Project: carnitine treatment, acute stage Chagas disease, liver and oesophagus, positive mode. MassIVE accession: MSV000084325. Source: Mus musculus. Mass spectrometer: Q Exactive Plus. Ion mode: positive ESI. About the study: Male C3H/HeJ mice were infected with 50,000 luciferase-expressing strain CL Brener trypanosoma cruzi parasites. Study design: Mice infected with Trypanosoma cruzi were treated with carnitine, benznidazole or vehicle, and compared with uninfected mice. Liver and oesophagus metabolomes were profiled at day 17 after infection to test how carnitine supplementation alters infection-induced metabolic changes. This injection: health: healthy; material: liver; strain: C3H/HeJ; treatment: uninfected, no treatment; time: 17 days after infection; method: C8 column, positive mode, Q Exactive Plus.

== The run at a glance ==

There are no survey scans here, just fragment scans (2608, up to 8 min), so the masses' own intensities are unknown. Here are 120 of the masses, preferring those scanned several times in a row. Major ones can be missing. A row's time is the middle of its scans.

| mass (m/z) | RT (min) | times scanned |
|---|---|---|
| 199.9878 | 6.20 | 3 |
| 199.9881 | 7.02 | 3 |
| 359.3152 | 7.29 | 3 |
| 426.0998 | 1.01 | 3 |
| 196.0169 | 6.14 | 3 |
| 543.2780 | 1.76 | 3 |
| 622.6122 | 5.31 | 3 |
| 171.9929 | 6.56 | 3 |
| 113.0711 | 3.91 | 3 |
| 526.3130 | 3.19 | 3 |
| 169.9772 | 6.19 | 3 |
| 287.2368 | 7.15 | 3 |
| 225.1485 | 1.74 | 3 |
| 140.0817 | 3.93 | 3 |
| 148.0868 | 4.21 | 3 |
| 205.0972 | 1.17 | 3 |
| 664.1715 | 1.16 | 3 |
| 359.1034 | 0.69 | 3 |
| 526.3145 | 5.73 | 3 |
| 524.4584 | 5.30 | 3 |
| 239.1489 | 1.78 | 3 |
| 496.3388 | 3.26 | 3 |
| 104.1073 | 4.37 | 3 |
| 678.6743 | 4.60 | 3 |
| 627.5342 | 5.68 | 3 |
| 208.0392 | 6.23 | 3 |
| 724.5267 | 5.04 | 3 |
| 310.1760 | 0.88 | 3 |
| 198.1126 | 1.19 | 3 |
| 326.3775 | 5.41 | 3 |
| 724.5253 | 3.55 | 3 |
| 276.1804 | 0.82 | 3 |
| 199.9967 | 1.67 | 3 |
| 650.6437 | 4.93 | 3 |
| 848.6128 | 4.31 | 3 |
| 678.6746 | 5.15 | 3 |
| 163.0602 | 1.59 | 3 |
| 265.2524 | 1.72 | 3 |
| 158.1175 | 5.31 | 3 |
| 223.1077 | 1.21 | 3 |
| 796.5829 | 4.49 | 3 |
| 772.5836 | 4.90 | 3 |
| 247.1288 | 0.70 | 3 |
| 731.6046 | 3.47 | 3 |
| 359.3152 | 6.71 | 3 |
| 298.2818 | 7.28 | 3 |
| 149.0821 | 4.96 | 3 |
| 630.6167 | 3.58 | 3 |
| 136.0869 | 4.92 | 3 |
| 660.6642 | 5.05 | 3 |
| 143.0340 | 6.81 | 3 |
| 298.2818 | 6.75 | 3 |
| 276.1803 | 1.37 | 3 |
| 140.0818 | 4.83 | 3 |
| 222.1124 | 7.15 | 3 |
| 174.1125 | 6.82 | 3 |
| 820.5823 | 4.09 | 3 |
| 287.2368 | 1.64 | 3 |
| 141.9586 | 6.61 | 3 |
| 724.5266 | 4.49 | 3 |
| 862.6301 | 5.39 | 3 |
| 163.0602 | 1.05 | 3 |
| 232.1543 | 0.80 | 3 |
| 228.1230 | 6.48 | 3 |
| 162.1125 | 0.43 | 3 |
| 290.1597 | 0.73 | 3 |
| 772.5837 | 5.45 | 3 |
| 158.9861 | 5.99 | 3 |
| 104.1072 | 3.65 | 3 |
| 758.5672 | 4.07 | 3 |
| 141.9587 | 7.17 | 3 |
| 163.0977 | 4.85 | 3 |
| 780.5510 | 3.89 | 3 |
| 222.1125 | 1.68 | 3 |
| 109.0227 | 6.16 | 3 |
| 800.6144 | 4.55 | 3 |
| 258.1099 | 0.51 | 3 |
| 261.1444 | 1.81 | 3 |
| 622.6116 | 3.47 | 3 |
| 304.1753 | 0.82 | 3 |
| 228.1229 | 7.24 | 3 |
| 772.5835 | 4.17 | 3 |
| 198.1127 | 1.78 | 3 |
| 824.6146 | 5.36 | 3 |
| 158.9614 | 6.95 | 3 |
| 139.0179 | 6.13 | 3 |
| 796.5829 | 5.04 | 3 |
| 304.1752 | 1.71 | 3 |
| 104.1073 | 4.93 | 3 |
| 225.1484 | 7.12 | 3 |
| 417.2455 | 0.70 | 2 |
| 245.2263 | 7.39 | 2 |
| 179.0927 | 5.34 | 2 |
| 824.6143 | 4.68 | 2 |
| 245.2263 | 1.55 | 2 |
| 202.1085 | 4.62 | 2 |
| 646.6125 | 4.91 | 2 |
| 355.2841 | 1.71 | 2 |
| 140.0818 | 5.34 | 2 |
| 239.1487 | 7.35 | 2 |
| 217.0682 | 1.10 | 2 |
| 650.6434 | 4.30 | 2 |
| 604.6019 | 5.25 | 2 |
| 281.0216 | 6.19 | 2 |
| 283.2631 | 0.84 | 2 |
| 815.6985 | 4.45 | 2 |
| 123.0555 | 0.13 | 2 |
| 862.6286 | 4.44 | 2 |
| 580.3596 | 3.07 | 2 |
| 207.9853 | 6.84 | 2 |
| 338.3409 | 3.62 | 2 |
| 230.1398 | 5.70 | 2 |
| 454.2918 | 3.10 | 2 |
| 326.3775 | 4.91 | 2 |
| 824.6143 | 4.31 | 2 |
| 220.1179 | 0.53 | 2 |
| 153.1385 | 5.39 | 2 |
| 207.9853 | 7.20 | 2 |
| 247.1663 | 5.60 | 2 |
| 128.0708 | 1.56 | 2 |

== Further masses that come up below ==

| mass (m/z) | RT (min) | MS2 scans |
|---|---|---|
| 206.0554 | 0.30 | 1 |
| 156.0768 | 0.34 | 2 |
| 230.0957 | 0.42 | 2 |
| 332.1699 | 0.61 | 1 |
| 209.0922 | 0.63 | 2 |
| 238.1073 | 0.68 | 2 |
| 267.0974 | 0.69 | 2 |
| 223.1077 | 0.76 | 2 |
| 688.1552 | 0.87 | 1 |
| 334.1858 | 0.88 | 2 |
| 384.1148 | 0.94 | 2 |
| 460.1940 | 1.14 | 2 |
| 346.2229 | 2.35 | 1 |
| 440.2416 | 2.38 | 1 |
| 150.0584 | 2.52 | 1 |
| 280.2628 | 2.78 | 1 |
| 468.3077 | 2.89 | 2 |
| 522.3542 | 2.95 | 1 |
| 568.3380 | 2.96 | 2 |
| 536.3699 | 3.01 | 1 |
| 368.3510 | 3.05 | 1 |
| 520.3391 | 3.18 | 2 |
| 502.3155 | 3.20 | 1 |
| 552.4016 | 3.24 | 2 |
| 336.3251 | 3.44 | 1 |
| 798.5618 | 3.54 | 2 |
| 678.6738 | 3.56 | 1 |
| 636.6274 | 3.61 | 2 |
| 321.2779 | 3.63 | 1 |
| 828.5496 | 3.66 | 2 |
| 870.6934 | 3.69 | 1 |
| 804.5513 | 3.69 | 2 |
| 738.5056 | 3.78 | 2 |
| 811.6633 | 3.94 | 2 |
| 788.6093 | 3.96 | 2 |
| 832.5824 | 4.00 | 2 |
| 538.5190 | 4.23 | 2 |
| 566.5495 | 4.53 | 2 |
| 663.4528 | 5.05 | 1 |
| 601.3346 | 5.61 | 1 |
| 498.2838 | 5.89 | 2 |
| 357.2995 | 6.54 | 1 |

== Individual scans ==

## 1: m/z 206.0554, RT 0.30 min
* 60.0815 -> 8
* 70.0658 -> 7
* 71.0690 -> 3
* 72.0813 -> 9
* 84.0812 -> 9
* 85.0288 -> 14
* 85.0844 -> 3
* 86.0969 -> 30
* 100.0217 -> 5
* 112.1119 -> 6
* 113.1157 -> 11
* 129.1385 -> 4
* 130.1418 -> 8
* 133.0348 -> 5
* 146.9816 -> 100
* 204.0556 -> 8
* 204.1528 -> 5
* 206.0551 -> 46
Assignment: Likely Phosphocholine, C[N+](C)(C)CCOP(=O)([O-])O (C5H14NO4P, [M+Na]+).
Possible structures for C5H14NO4P [M+Na]+ (probability):
Phosphocholine, C[N+](C)(C)CCOP(=O)([O-])O, p=83%
none of these, p=17%
Peak assignments:
m/z 206.0551 C5H14NNaO4P+ (precursor)
m/z 146.9816 C2H5NaO4P+
m/z 86.0969 C5H12N+
m/z 84.0812 C5H10N+
m/z 72.0813 C4H10N+
m/z 70.0658 C4H8N+
m/z 60.0815 C3H10N+ protonated trimethylamine

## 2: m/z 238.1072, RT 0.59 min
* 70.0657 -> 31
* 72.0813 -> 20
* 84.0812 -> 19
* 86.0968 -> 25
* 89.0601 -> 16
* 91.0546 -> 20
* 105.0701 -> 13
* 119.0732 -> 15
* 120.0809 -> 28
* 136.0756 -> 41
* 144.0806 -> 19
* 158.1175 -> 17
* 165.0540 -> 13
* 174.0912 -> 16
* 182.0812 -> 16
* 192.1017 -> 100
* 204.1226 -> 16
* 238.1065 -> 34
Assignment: Tentatively 3-(4-hydroxyphenyl)-2-(propanoylamino)propanoic acid, CCC(=O)NC(Cc1ccc(O)cc1)C(=O)O or a related isomer (C12H15NO4, [M+H]+).
Peak assignments:
m/z 238.1065 C12H16NO4+ (precursor)
m/z 192.1017 C11H14NO2+
m/z 182.0812 C9H12NO3+
m/z 174.0912 C11H12NO+
m/z 165.0540 C9H9O3+
m/z 144.0806 C10H10N+
m/z 136.0756 C8H10NO+
m/z 120.0809 C8H10N+
m/z 119.0732 C8H9N+•
m/z 105.0701 C8H9+
m/z 91.0546 C7H7+
m/z 89.0601 C4H9O2+
m/z 86.0968 C5H12N+
m/z 84.0812 C5H10N+
m/z 72.0813 C4H10N+
m/z 70.0657 C4H8N+

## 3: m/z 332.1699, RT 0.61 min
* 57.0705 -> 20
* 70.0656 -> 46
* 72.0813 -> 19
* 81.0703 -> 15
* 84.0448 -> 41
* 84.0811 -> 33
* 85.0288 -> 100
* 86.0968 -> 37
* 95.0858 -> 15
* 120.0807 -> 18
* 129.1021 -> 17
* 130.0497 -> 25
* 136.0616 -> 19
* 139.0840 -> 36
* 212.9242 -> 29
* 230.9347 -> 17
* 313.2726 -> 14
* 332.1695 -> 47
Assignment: A weak lead: CAR 8:2;O3, C15H25NO7, [M+H]+.
Peak assignments:
m/z 332.1695 C15H26NO7+ (precursor)
m/z 136.0616 C4H10NO4+
m/z 130.0497 C5H8NO3+
m/z 120.0807 C8H10N+
m/z 95.0858 C7H11+
m/z 86.0968 C5H12N+
m/z 85.0288 C4H5O2+
m/z 84.0811 C5H10N+
m/z 84.0448 C4H6NO+
m/z 81.0703 C6H9+
m/z 72.0813 C4H10N+
m/z 70.0656 C4H8N+
m/z 57.0705 C4H9+

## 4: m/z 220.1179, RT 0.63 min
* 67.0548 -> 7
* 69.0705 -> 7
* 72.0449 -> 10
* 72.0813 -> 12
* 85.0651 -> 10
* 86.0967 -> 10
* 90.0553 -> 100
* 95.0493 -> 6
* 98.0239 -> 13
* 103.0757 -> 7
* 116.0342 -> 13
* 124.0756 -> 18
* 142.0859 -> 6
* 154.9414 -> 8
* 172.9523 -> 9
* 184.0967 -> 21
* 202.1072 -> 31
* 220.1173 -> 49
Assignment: Tentative: pantothenic acid (C9H17NO5, [M+H]+), CC(C)(CO)C(O)C(=O)NCCC(=O)O, or a close isomer.
Peak assignments:
m/z 220.1173 C9H18NO5+ (precursor)
m/z 202.1072 C9H16NO4+
m/z 184.0967 C9H14NO3+
m/z 142.0859 C7H12NO2+
m/z 124.0756 C7H10NO+
m/z 116.0342 C4H6NO3+
m/z 103.0757 C5H11O2+
m/z 98.0239 C4H4NO2+
m/z 95.0493 C6H7O+
m/z 90.0553 C3H8NO2+
m/z 86.0967 C5H12N+
m/z 85.0651 C5H9O+
m/z 72.0449 C3H6NO+
m/z 69.0705 C5H9+
m/z 67.0548 C5H7+

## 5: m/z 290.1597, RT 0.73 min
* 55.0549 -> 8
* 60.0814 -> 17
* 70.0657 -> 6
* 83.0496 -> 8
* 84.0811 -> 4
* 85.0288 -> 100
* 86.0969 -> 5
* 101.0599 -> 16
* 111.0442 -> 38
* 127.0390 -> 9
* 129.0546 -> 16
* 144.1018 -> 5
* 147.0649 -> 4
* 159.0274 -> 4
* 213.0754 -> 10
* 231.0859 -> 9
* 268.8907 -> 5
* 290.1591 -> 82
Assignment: acylcarnitine; CAR 6:1;O2; C13H23NO6; [M+H]+.
Peak assignments:
m/z 290.1591 C13H24NO6+ (precursor)
m/z 231.0859 C10H15O6+
m/z 213.0754 C10H13O5+
m/z 144.1018 C7H14NO2+
m/z 129.0546 C6H9O3+
m/z 127.0390 C6H7O3+
m/z 111.0442 C6H7O2+
m/z 101.0599 C5H9O2+
m/z 86.0969 C5H12N+
m/z 85.0288 C4H5O2+
m/z 84.0811 C5H10N+
m/z 83.0496 C5H7O+
m/z 70.0657 C4H8N+
m/z 60.0814 C3H10N+
m/z 55.0549 C4H7+

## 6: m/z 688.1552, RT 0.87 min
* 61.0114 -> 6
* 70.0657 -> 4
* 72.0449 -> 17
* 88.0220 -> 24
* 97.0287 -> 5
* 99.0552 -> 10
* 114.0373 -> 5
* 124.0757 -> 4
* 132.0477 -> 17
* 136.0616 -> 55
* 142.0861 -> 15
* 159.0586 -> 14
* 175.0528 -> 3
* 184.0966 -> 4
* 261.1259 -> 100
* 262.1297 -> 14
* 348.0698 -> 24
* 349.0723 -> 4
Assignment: [M+H]+ of C21H35N7O13P2S: 3'-Dephosphocoenzyme A, CC(C)(COP(=O)(O)OP(=O)(O)OCC1OC(n2cnc3c(N)ncnc32)C(O)C1O)C(O)C(=O)NCCC(=O)NCCS, or an isomer much like it.
Possible structures for C21H35N7O13P2S [M+H]+ (probability):
3'-Dephosphocoenzyme A, CC(C)(COP(=O)(O)OP(=O)(O)OCC1OC(n2cnc3c(N)ncnc32)C(O)C1O)C(O)C(=O)NCCC(=O)NCCS, p=48%
none of these, p=52%
Peak assignments:
m/z 159.0586 C6H11N2OS+
m/z 132.0477 C5H10NOS+
m/z 114.0373 C5H8NS+
m/z 99.0552 C4H7N2O+
m/z 97.0287 C5H5O2+
m/z 88.0220 C3H6NS+
m/z 72.0449 C3H6NO+
m/z 70.0657 C4H8N+
m/z 61.0114 C2H5S+

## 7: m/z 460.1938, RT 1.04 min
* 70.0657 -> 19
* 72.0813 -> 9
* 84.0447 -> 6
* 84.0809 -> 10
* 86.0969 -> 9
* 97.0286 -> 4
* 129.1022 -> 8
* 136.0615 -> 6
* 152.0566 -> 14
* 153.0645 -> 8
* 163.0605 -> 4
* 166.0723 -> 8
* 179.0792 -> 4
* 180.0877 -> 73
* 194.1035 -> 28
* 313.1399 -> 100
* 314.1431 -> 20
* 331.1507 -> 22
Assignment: Likely 5-methyltetrahydrofolic acid, CN1c2c(nc(N)[nH]c2=O)NCC1CNc1ccc(C(=O)NC(CCC(=O)O)C(=O)O)cc1 (C20H25N7O6, [M+H]+).
Possible structures for C20H25N7O6 [M+H]+ (probability):
5-methyltetrahydrofolic acid, CN1c2c(nc(N)[nH]c2=O)NCC1CNc1ccc(C(=O)NC(CCC(=O)O)C(=O)O)cc1, p=75%
Nc1nc2c(c(=O)[nH]1)NC(CCNc1ccc(C(=O)NC(CCC(=O)O)C(=O)O)cc1)CN2, p=6%
NC1NC(=O)C2=C(NCC3CN(c4ccc(C(=O)NC(CCC(=O)O)C(=O)O)cc4)CN23)N1, p=6%
Cn1c(N)nc(=O)c2c1NCC(CNc1ccc(C(=O)NC(CCC(=O)O)C(=O)O)cc1)N2, p=4%
none of these, p=9%
Peak assignments:
m/z 331.1507 C15H19N6O3+
m/z 163.0605 C6H11O5+
m/z 129.1022 C6H13N2O+
m/z 97.0286 C5H5O2+
m/z 86.0969 C5H12N+
m/z 84.0809 C5H10N+
m/z 84.0447 C4H6NO+
m/z 72.0813 C4H10N+
m/z 70.0657 C4H8N+

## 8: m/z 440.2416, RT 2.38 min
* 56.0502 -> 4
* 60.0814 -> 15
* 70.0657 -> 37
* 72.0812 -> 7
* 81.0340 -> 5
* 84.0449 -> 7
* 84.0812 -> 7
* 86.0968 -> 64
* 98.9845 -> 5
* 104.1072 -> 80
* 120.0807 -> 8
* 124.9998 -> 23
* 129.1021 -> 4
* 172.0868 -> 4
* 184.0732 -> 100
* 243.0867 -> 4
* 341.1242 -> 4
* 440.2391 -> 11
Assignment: A weak lead: PC 11:0, C19H38NO8P, [M+H]+.
Peak assignments:
m/z 440.2391 C19H39NO8P+ (precursor)
m/z 184.0732 C5H15NO4P+
m/z 124.9998 C2H6O4P+
m/z 120.0807 C8H10N+
m/z 104.1072 C5H14NO+
m/z 98.9845 H4O4P+
m/z 86.0968 C5H12N+
m/z 84.0812 C5H10N+
m/z 84.0449 C4H6NO+
m/z 81.0340 C5H5O+
m/z 72.0812 C4H10N+
m/z 70.0657 C4H8N+
m/z 60.0814 C3H10N+

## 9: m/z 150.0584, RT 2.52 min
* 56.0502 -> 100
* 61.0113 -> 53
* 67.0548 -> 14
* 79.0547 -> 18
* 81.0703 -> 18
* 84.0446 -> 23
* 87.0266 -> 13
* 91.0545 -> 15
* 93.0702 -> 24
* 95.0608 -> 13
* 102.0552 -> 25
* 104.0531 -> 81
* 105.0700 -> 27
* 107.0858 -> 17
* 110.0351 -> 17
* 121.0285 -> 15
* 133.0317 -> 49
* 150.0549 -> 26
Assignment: C5H11NO2S, seen as [M+H]+; assigned to Methionine, CSCCC(N)C(=O)O. Likely class: Carboxylic acids and derivatives.
Possible structures for C5H11NO2S [M+H]+ (probability):
Methionine, CSCCC(N)C(=O)O, p=95%
none of these, p=5%
Peak assignments:
m/z 133.0317 C5H9O2S+
m/z 104.0531 C4H10NS+
m/z 102.0552 C4H8NO2+
m/z 87.0266 C4H7S+
m/z 84.0446 C4H6NO+
m/z 67.0548 C5H7+
m/z 61.0113 C2H5S+
m/z 56.0502 C3H6N+

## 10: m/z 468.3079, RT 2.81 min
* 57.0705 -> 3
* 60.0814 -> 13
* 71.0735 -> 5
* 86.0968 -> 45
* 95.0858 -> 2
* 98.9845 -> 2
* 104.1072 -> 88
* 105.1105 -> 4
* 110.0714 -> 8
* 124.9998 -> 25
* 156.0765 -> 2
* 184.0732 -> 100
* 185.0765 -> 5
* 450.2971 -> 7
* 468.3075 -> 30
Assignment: Fragments are those of a lysophosphatidylcholine. Mass fits LPC 14:0, C22H46NO7P, as [M+H]+. The spectrum gives chain length, not branching or attachment site.
Peak assignments:
m/z 468.3075 C22H47NO7P+ (precursor)
m/z 450.2971 C22H45NO6P+
m/z 184.0732 C5H15NO4P+
m/z 124.9998 C2H6O4P+
m/z 104.1072 C5H14NO+
m/z 86.0968 C5H12N+
m/z 60.0814 C3H10N+

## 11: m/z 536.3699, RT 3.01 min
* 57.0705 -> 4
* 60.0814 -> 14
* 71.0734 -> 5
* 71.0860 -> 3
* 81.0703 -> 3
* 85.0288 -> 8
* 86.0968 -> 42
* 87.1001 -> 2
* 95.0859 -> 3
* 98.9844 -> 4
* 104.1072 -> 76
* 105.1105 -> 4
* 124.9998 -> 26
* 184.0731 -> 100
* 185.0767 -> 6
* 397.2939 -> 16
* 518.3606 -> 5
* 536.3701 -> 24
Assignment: lysophosphatidylcholine; LPC 19:1; C27H54NO7P; [M+H]+.
Peak assignments:
m/z 536.3701 C27H55NO7P+ (precursor)
m/z 518.3606 C27H53NO6P+
m/z 184.0731 C5H15NO4P+
m/z 124.9998 C2H6O4P+
m/z 104.1072 C5H14NO+
m/z 86.0968 C5H12N+
m/z 85.0288 C4H5O2+
m/z 60.0814 C3H10N+

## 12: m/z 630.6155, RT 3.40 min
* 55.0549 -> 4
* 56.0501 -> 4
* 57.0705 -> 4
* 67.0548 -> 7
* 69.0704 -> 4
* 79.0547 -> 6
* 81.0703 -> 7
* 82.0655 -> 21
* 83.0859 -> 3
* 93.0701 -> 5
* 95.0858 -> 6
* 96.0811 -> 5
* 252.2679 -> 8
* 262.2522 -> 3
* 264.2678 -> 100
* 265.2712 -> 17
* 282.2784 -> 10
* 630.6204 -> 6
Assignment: [M+H-H2O]+ of Cer 18:1;O2/24:1, C42H81NO3 (rule-based lipid annotation).
Peak assignments:
m/z 630.6204 C42H80NO2+ (precursor)
m/z 282.2784 C18H36NO+
m/z 264.2678 C18H34N+
m/z 252.2679 C17H34N+
m/z 96.0811 C6H10N+
m/z 95.0858 C7H11+
m/z 93.0701 C7H9+
m/z 82.0655 C5H8N+
m/z 81.0703 C6H9+
m/z 79.0547 C6H7+
m/z 69.0704 C5H9+
m/z 67.0548 C5H7+
m/z 57.0705 C4H9+
m/z 56.0501 C3H6N+
m/z 55.0549 C4H7+

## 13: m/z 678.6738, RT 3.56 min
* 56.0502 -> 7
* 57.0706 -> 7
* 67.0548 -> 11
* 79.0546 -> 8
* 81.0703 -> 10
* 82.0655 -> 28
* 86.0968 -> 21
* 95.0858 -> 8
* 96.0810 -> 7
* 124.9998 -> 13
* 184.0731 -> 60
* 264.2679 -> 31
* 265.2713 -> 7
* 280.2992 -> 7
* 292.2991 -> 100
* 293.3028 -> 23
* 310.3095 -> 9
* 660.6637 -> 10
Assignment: Lipid: Cer 44:1;O2 (C44H87NO3, [M+H]+). Only the total of carbons and double bonds is known.
Peak assignments:
m/z 660.6637 C44H86NO2+
m/z 310.3095 C20H40NO+
m/z 292.2991 C20H38N+
m/z 280.2992 C19H38N+
m/z 264.2679 C18H34N+
m/z 96.0810 C6H10N+
m/z 95.0858 C7H11+
m/z 82.0655 C5H8N+
m/z 81.0703 C6H9+
m/z 79.0546 C6H7+
m/z 67.0548 C5H7+
m/z 57.0706 C4H9+
m/z 56.0502 C3H6N+

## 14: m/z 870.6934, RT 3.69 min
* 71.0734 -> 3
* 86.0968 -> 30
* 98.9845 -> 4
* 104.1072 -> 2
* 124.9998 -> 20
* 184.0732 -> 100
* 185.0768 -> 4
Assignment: [M+H]+ of PC 42:2, C50H96NO8P (rule-based lipid annotation). Only the total of carbons and double bonds is known.
Peak assignments:
m/z 184.0732 C5H15NO4P+
m/z 124.9998 C2H6O4P+
m/z 86.0968 C5H12N+

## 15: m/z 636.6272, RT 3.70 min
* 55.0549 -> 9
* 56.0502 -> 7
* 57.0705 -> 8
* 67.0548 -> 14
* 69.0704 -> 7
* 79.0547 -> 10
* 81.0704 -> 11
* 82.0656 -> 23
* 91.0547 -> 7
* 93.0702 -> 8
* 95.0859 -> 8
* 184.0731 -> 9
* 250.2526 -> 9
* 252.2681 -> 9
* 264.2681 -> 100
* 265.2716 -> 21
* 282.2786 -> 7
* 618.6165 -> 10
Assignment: Cer 18:1;O2/23:0, C41H81NO3, [M+H]+; ceramide by its class-specific fragments.
Peak assignments:
m/z 618.6165 C41H80NO2+
m/z 282.2786 C18H36NO+
m/z 264.2681 C18H34N+
m/z 252.2681 C17H34N+
m/z 250.2526 C17H32N+
m/z 95.0859 C7H11+
m/z 93.0702 C7H9+
m/z 91.0547 C7H7+
m/z 82.0656 C5H8N+
m/z 81.0704 C6H9+
m/z 79.0547 C6H7+
m/z 69.0704 C5H9+
m/z 67.0548 C5H7+
m/z 57.0705 C4H9+
m/z 56.0502 C3H6N+
m/z 55.0549 C4H7+

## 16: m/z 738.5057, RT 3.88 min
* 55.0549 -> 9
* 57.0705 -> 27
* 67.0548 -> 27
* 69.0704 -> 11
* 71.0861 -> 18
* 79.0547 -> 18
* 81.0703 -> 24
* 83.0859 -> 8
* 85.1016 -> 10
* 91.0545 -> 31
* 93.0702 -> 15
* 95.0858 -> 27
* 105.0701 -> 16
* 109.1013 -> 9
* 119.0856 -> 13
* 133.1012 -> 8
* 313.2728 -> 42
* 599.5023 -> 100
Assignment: Lipid PE 34:2 (C39H74NO8P, [M+Na]+); chains and positions are not fixed. This ion alone may not settle the call.
Peak assignments:
m/z 599.5023 C37H68NaO4+
m/z 313.2728 C19H37O3+
m/z 133.1012 C10H13+
m/z 119.0856 C9H11+
m/z 109.1013 C8H13+
m/z 105.0701 C8H9+
m/z 95.0858 C7H11+
m/z 93.0702 C7H9+
m/z 91.0545 C7H7+
m/z 85.1016 C6H13+
m/z 83.0859 C6H11+
m/z 81.0703 C6H9+
m/z 79.0547 C6H7+
m/z 71.0861 C5H11+
m/z 69.0704 C5H9+
m/z 67.0548 C5H7+
m/z 57.0705 C4H9+
m/z 55.0549 C4H7+

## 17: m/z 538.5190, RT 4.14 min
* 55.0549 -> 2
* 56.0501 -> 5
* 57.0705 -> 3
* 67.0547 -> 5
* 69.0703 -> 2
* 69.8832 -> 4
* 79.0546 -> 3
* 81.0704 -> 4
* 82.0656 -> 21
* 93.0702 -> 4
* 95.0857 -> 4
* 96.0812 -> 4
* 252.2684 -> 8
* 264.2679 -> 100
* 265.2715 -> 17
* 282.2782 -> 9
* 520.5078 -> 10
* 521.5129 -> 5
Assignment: [M+H]+ of Cer 18:1;O2/16:0, C34H67NO3 (rule-based lipid annotation).
Peak assignments:
m/z 520.5078 C34H66NO2+
m/z 282.2782 C18H36NO+
m/z 264.2679 C18H34N+
m/z 252.2684 C17H34N+
m/z 96.0812 C6H10N+
m/z 82.0656 C5H8N+
m/z 67.0547 C5H7+
m/z 56.0501 C3H6N+

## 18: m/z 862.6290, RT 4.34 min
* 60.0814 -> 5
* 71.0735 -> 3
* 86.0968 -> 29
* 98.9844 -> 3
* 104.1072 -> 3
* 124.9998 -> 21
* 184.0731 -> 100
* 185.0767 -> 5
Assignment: Level 3: PC 42:6 | C50H88NO8P | [M+H]+.
Peak assignments:
m/z 184.0731 C5H15NO4P+
m/z 124.9998 C2H6O4P+
m/z 86.0968 C5H12N+
m/z 60.0814 C3H10N+

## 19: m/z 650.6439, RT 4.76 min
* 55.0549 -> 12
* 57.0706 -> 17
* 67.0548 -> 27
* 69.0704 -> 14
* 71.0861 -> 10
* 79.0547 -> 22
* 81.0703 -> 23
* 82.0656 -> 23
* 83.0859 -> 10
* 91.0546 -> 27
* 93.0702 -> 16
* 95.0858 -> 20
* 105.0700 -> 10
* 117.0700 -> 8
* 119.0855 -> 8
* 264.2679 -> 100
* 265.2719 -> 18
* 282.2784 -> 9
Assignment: ceramide; Cer 18:1;O2/24:0; C42H83NO3; [M+H]+.
Peak assignments:
m/z 282.2784 C18H36NO+
m/z 264.2679 C18H34N+
m/z 119.0855 C9H11+
m/z 117.0700 C9H9+
m/z 105.0700 C8H9+
m/z 95.0858 C7H11+
m/z 93.0702 C7H9+
m/z 91.0546 C7H7+
m/z 83.0859 C6H11+
m/z 82.0656 C5H8N+
m/z 81.0703 C6H9+
m/z 79.0547 C6H7+
m/z 71.0861 C5H11+
m/z 69.0704 C5H9+
m/z 67.0548 C5H7+
m/z 57.0706 C4H9+
m/z 55.0549 C4H7+

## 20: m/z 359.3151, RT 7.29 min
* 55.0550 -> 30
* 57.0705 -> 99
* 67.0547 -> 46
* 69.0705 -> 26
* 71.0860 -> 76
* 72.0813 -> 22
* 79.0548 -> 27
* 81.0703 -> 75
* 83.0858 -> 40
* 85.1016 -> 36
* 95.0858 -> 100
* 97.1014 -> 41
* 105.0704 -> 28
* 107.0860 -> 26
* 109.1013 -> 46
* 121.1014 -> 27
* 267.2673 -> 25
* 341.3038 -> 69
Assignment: Lipid MG 18:0 (C21H42O4, [M+H]+); chains and positions are not fixed.
Peak assignments:
m/z 121.1014 C9H13+
m/z 109.1013 C8H13+
m/z 107.0860 C8H11+
m/z 105.0704 C8H9+
m/z 97.1014 C7H13+
m/z 95.0858 C7H11+
m/z 85.1016 C6H13+
m/z 83.0858 C6H11+
m/z 81.0703 C6H9+
m/z 79.0548 C6H7+
m/z 71.0860 C5H11+
m/z 69.0705 C5H9+
m/z 67.0547 C5H7+
m/z 57.0705 C4H9+
m/z 55.0550 C4H7+

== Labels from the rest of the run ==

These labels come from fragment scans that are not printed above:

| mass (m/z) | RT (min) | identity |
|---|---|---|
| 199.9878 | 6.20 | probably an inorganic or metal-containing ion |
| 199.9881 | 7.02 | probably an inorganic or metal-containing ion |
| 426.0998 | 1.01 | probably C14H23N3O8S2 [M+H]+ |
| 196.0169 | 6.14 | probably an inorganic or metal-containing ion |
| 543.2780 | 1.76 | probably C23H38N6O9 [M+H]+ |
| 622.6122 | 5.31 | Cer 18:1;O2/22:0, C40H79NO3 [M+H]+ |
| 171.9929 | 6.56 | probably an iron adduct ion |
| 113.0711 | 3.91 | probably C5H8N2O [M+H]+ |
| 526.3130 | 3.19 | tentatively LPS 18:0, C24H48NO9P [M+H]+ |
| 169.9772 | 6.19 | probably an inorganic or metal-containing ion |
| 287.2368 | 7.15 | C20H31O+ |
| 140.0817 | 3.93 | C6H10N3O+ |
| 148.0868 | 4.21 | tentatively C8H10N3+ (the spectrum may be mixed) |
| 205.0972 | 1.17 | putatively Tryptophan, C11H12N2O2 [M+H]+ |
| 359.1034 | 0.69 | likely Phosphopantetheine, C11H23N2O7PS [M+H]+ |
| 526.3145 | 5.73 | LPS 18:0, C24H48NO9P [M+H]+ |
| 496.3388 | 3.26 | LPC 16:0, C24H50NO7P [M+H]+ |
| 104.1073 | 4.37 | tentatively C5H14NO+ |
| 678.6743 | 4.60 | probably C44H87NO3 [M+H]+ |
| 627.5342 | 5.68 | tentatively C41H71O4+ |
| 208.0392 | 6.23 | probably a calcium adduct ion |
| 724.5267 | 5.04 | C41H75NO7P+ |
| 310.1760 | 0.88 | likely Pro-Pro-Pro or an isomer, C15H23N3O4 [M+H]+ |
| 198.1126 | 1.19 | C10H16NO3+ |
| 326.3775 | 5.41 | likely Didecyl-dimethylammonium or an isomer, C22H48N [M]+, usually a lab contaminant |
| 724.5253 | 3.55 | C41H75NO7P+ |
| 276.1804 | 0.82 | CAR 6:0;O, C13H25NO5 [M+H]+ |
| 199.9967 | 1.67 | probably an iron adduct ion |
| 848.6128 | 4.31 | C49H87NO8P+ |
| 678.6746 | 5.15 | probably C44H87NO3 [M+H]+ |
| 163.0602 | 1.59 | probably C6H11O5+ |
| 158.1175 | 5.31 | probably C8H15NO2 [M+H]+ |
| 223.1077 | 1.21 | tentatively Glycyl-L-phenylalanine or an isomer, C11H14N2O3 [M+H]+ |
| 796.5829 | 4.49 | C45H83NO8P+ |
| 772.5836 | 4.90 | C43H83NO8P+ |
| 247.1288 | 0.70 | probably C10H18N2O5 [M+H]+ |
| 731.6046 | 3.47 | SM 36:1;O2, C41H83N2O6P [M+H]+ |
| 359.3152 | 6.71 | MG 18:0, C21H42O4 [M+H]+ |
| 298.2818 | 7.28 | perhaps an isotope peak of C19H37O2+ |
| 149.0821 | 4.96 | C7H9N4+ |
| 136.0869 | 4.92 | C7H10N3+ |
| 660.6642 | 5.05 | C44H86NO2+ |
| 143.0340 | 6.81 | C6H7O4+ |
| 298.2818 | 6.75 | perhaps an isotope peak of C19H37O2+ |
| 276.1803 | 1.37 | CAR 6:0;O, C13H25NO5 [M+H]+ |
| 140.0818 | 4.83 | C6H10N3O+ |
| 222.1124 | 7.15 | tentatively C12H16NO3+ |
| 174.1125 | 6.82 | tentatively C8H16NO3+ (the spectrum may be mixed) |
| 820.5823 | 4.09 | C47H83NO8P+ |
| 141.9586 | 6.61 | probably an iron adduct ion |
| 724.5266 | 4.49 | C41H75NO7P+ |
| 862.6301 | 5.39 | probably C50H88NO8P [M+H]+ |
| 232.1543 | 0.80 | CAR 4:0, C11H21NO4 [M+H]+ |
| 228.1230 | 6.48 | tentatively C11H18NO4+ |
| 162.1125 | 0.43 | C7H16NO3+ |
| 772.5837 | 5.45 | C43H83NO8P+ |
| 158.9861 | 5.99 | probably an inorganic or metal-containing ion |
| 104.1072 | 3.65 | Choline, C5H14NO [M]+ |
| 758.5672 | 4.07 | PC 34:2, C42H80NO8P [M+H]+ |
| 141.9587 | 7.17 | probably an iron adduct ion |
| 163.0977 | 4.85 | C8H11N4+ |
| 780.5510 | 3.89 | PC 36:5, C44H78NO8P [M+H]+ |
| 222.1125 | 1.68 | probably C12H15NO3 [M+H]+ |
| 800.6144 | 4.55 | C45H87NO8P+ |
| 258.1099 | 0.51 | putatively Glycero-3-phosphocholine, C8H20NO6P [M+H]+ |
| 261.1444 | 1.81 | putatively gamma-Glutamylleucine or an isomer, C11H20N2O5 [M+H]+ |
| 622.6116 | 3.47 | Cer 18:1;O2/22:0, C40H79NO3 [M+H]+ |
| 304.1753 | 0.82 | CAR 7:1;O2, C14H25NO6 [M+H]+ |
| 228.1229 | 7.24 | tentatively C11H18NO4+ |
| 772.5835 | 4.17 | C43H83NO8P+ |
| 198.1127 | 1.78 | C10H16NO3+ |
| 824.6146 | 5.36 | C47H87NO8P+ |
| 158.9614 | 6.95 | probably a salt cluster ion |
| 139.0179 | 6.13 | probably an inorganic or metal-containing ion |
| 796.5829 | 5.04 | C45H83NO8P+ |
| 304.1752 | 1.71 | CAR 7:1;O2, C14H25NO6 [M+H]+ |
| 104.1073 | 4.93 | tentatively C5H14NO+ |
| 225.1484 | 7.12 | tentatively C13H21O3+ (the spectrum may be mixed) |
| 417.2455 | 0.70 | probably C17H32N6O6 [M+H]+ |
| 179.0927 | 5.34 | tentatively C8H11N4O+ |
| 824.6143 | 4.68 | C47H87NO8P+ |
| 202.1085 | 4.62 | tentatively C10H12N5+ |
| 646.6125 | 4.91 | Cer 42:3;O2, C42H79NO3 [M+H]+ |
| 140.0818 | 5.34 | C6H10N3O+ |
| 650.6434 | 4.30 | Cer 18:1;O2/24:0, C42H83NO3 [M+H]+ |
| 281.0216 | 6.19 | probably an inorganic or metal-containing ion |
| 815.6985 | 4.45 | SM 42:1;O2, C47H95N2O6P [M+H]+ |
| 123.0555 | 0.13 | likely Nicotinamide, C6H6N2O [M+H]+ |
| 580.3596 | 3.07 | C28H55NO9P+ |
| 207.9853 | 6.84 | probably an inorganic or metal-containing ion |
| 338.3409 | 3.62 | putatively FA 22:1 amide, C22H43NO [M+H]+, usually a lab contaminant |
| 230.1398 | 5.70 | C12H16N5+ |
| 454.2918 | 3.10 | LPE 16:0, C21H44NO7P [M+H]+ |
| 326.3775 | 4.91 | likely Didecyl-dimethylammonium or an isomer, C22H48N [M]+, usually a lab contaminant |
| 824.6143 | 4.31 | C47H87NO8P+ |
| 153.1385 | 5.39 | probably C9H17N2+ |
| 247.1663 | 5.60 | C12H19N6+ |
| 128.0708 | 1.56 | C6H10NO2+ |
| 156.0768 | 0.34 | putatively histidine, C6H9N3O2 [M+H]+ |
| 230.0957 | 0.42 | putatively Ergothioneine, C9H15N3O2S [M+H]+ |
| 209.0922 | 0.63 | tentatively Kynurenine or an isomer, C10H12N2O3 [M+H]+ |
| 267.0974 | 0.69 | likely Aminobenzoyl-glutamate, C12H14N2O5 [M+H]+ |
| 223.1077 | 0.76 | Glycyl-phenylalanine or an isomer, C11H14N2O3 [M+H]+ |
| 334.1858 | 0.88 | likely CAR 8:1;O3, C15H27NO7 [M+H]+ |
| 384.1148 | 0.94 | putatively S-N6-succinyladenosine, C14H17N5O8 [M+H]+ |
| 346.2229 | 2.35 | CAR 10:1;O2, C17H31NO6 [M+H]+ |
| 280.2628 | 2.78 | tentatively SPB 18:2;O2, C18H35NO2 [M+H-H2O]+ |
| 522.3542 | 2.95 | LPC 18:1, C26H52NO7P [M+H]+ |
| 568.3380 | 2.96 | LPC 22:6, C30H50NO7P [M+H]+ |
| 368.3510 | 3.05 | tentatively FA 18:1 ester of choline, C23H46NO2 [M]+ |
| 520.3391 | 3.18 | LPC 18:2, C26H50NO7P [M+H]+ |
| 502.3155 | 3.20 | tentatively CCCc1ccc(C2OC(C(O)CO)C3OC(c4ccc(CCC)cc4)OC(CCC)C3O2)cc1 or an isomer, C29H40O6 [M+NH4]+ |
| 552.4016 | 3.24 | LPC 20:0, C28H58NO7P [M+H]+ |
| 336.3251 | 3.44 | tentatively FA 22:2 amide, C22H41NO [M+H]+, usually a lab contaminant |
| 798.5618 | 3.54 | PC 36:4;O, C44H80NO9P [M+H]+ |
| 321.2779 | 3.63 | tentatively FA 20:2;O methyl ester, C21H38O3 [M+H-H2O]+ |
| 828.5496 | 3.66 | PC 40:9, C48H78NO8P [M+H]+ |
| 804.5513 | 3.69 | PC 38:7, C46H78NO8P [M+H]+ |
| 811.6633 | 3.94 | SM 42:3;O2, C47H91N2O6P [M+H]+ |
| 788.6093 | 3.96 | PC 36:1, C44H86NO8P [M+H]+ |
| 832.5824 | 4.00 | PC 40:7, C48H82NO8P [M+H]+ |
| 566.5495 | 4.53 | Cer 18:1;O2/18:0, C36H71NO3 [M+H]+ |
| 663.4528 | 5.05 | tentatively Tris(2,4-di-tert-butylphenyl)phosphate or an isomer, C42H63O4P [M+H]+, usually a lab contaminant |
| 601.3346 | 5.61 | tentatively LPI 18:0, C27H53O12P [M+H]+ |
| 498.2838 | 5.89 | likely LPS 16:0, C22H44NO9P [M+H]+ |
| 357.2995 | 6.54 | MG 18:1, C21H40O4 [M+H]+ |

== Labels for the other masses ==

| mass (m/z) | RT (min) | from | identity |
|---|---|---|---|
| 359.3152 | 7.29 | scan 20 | MG 18:0, C21H42O4 [M+H]+ |
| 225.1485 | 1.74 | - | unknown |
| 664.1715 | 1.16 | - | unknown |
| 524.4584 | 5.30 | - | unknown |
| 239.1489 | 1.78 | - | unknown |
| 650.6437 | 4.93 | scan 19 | Cer 18:1;O2/24:0, C42H83NO3 [M+H]+ |
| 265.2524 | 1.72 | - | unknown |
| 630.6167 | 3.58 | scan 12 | Cer 18:1;O2/24:1, C42H81NO3 [M+H-H2O]+ |
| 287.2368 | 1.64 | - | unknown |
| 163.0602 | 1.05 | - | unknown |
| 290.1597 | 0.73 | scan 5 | CAR 6:1;O2, C13H23NO6 [M+H]+ |
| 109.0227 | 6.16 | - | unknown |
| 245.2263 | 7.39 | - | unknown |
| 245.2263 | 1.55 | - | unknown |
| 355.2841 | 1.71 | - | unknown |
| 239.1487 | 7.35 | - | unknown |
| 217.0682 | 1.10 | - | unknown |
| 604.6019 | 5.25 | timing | probably [M+H-H2O]+ of the molecule that gives 622.6122 (Cer 18:1;O2/22:0) |
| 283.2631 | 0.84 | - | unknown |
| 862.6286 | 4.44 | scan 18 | PC 42:6, C50H88NO8P [M+H]+ |
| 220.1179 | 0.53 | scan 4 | tentatively pantothenic acid or an isomer, C9H17NO5 [M+H]+ |
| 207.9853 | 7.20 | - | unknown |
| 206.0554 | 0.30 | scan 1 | likely Phosphocholine, C5H14NO4P [M+Na]+ |
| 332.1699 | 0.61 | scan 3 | tentatively CAR 8:2;O3, C15H25NO7 [M+H]+ |
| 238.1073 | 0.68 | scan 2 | tentatively 3-(4-hydroxyphenyl)-2-(propanoylamino)propanoic acid or an isomer, C12H15NO4 [M+H]+ |
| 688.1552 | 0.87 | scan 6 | 3'-Dephosphocoenzyme A or an isomer, C21H35N7O13P2S [M+H]+ |
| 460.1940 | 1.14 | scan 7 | likely 5-methyltetrahydrofolic acid, C20H25N7O6 [M+H]+ |
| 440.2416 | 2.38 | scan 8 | tentatively PC 11:0, C19H38NO8P [M+H]+ |
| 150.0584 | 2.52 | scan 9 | Methionine, C5H11NO2S [M+H]+ |
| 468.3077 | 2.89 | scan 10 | LPC 14:0, C22H46NO7P [M+H]+ |
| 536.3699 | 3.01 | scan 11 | LPC 19:1, C27H54NO7P [M+H]+ |
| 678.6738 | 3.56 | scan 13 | Cer 44:1;O2, C44H87NO3 [M+H]+ |
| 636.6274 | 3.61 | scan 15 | Cer 18:1;O2/23:0, C41H81NO3 [M+H]+ |
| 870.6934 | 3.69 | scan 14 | PC 42:2, C50H96NO8P [M+H]+ |
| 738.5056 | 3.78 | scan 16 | likely PE 34:2, C39H74NO8P [M+Na]+ |
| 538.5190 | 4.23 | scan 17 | Cer 18:1;O2/16:0, C34H67NO3 [M+H]+ |

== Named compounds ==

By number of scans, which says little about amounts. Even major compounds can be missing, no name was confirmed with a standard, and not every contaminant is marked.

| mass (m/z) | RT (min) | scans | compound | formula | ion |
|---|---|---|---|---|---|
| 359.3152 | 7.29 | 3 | MG 18:0 | C21H42O4 | [M+H]+ |
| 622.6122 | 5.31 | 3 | Cer 18:1;O2/22:0 | C40H79NO3 | [M+H]+ |
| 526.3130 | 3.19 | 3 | tentatively LPS 18:0 | C24H48NO9P | [M+H]+ |
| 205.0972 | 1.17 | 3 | putatively Tryptophan | C11H12N2O2 | [M+H]+ |
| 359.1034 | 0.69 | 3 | likely Phosphopantetheine | C11H23N2O7PS | [M+H]+ |
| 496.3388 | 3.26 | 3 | LPC 16:0 | C24H50NO7P | [M+H]+ |
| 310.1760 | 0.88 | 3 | likely Pro-Pro-Pro or an isomer | C15H23N3O4 | [M+H]+ |
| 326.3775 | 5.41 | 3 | likely Didecyl-dimethylammonium or an isomer, usually a lab contaminant | C22H48N | [M]+ |
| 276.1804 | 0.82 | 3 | CAR 6:0;O | C13H25NO5 | [M+H]+ |
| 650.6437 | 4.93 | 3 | Cer 18:1;O2/24:0 | C42H83NO3 | [M+H]+ |
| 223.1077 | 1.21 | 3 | tentatively Glycyl-L-phenylalanine or an isomer | C11H14N2O3 | [M+H]+ |
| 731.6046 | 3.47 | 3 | SM 36:1;O2 | C41H83N2O6P | [M+H]+ |
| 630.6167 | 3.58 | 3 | Cer 18:1;O2/24:1 | C42H81NO3 | [M+H-H2O]+ |
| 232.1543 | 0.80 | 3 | CAR 4:0 | C11H21NO4 | [M+H]+ |
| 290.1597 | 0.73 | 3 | CAR 6:1;O2 | C13H23NO6 | [M+H]+ |
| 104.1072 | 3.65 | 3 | Choline | C5H14NO | [M]+ |
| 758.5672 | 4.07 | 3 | PC 34:2 | C42H80NO8P | [M+H]+ |
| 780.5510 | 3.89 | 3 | PC 36:5 | C44H78NO8P | [M+H]+ |
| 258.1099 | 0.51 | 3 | putatively Glycero-3-phosphocholine | C8H20NO6P | [M+H]+ |
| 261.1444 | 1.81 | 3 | putatively gamma-Glutamylleucine or an isomer | C11H20N2O5 | [M+H]+ |
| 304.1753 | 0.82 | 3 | CAR 7:1;O2 | C14H25NO6 | [M+H]+ |
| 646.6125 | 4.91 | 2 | Cer 42:3;O2 | C42H79NO3 | [M+H]+ |
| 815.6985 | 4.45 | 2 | SM 42:1;O2 | C47H95N2O6P | [M+H]+ |
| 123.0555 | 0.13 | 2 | likely Nicotinamide | C6H6N2O | [M+H]+ |
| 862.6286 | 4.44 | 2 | PC 42:6 | C50H88NO8P | [M+H]+ |
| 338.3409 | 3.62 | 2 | putatively FA 22:1 amide, usually a lab contaminant | C22H43NO | [M+H]+ |
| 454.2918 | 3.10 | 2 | LPE 16:0 | C21H44NO7P | [M+H]+ |
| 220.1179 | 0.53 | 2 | tentatively pantothenic acid or an isomer | C9H17NO5 | [M+H]+ |
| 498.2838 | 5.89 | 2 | likely LPS 16:0 | C22H44NO9P | [M+H]+ |
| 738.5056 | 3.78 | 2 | likely PE 34:2 | C39H74NO8P | [M+Na]+ |
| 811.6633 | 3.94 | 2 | SM 42:3;O2 | C47H91N2O6P | [M+H]+ |
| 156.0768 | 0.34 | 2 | putatively histidine | C6H9N3O2 | [M+H]+ |
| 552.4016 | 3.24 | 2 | LPC 20:0 | C28H58NO7P | [M+H]+ |
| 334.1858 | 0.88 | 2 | likely CAR 8:1;O3 | C15H27NO7 | [M+H]+ |
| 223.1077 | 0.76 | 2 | Glycyl-phenylalanine or an isomer | C11H14N2O3 | [M+H]+ |
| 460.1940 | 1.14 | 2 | likely 5-methyltetrahydrofolic acid | C20H25N7O6 | [M+H]+ |
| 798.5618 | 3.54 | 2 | PC 36:4;O | C44H80NO9P | [M+H]+ |
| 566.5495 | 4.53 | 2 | Cer 18:1;O2/18:0 | C36H71NO3 | [M+H]+ |
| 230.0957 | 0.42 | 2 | putatively Ergothioneine | C9H15N3O2S | [M+H]+ |
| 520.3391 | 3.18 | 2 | LPC 18:2 | C26H50NO7P | [M+H]+ |
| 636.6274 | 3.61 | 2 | Cer 18:1;O2/23:0 | C41H81NO3 | [M+H]+ |
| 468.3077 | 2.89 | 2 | LPC 14:0 | C22H46NO7P | [M+H]+ |
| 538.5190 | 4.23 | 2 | Cer 18:1;O2/16:0 | C34H67NO3 | [M+H]+ |
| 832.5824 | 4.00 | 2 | PC 40:7 | C48H82NO8P | [M+H]+ |
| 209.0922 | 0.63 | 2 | tentatively Kynurenine or an isomer | C10H12N2O3 | [M+H]+ |
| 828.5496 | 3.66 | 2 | PC 40:9 | C48H78NO8P | [M+H]+ |
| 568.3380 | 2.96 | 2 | LPC 22:6 | C30H50NO7P | [M+H]+ |
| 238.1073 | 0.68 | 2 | tentatively 3-(4-hydroxyphenyl)-2-(propanoylamino)propanoic acid or an isomer | C12H15NO4 | [M+H]+ |
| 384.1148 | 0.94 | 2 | putatively S-N6-succinyladenosine | C14H17N5O8 | [M+H]+ |
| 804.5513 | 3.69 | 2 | PC 38:7 | C46H78NO8P | [M+H]+ |
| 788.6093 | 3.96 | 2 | PC 36:1 | C44H86NO8P | [M+H]+ |
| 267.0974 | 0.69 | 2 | likely Aminobenzoyl-glutamate | C12H14N2O5 | [M+H]+ |
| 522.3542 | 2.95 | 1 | LPC 18:1 | C26H52NO7P | [M+H]+ |
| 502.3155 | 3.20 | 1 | tentatively CCCc1ccc(C2OC(C(O)CO)C3OC(c4ccc(CCC)cc4)OC(CCC)C3O2)cc1 or an isomer | C29H40O6 | [M+NH4]+ |
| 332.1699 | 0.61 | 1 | tentatively CAR 8:2;O3 | C15H25NO7 | [M+H]+ |
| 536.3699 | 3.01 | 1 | LPC 19:1 | C27H54NO7P | [M+H]+ |
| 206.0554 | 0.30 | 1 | likely Phosphocholine | C5H14NO4P | [M+Na]+ |
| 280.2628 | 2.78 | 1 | tentatively SPB 18:2;O2 | C18H35NO2 | [M+H-H2O]+ |
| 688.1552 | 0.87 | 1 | 3'-Dephosphocoenzyme A or an isomer | C21H35N7O13P2S | [M+H]+ |
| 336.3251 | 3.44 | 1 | tentatively FA 22:2 amide, usually a lab contaminant | C22H41NO | [M+H]+ |
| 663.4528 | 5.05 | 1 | tentatively Tris(2,4-di-tert-butylphenyl)phosphate or an isomer, usually a lab contaminant | C42H63O4P | [M+H]+ |
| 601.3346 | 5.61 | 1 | tentatively LPI 18:0 | C27H53O12P | [M+H]+ |
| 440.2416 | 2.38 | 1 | tentatively PC 11:0 | C19H38NO8P | [M+H]+ |
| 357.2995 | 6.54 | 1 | MG 18:1 | C21H40O4 | [M+H]+ |
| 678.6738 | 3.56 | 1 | Cer 44:1;O2 | C44H87NO3 | [M+H]+ |
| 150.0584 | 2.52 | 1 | Methionine | C5H11NO2S | [M+H]+ |
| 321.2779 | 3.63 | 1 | tentatively FA 20:2;O methyl ester | C21H38O3 | [M+H-H2O]+ |
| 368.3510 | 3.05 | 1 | tentatively FA 18:1 ester of choline | C23H46NO2 | [M]+ |
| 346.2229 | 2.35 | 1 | CAR 10:1;O2 | C17H31NO6 | [M+H]+ |
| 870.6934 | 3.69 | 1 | PC 42:2 | C50H96NO8P | [M+H]+ |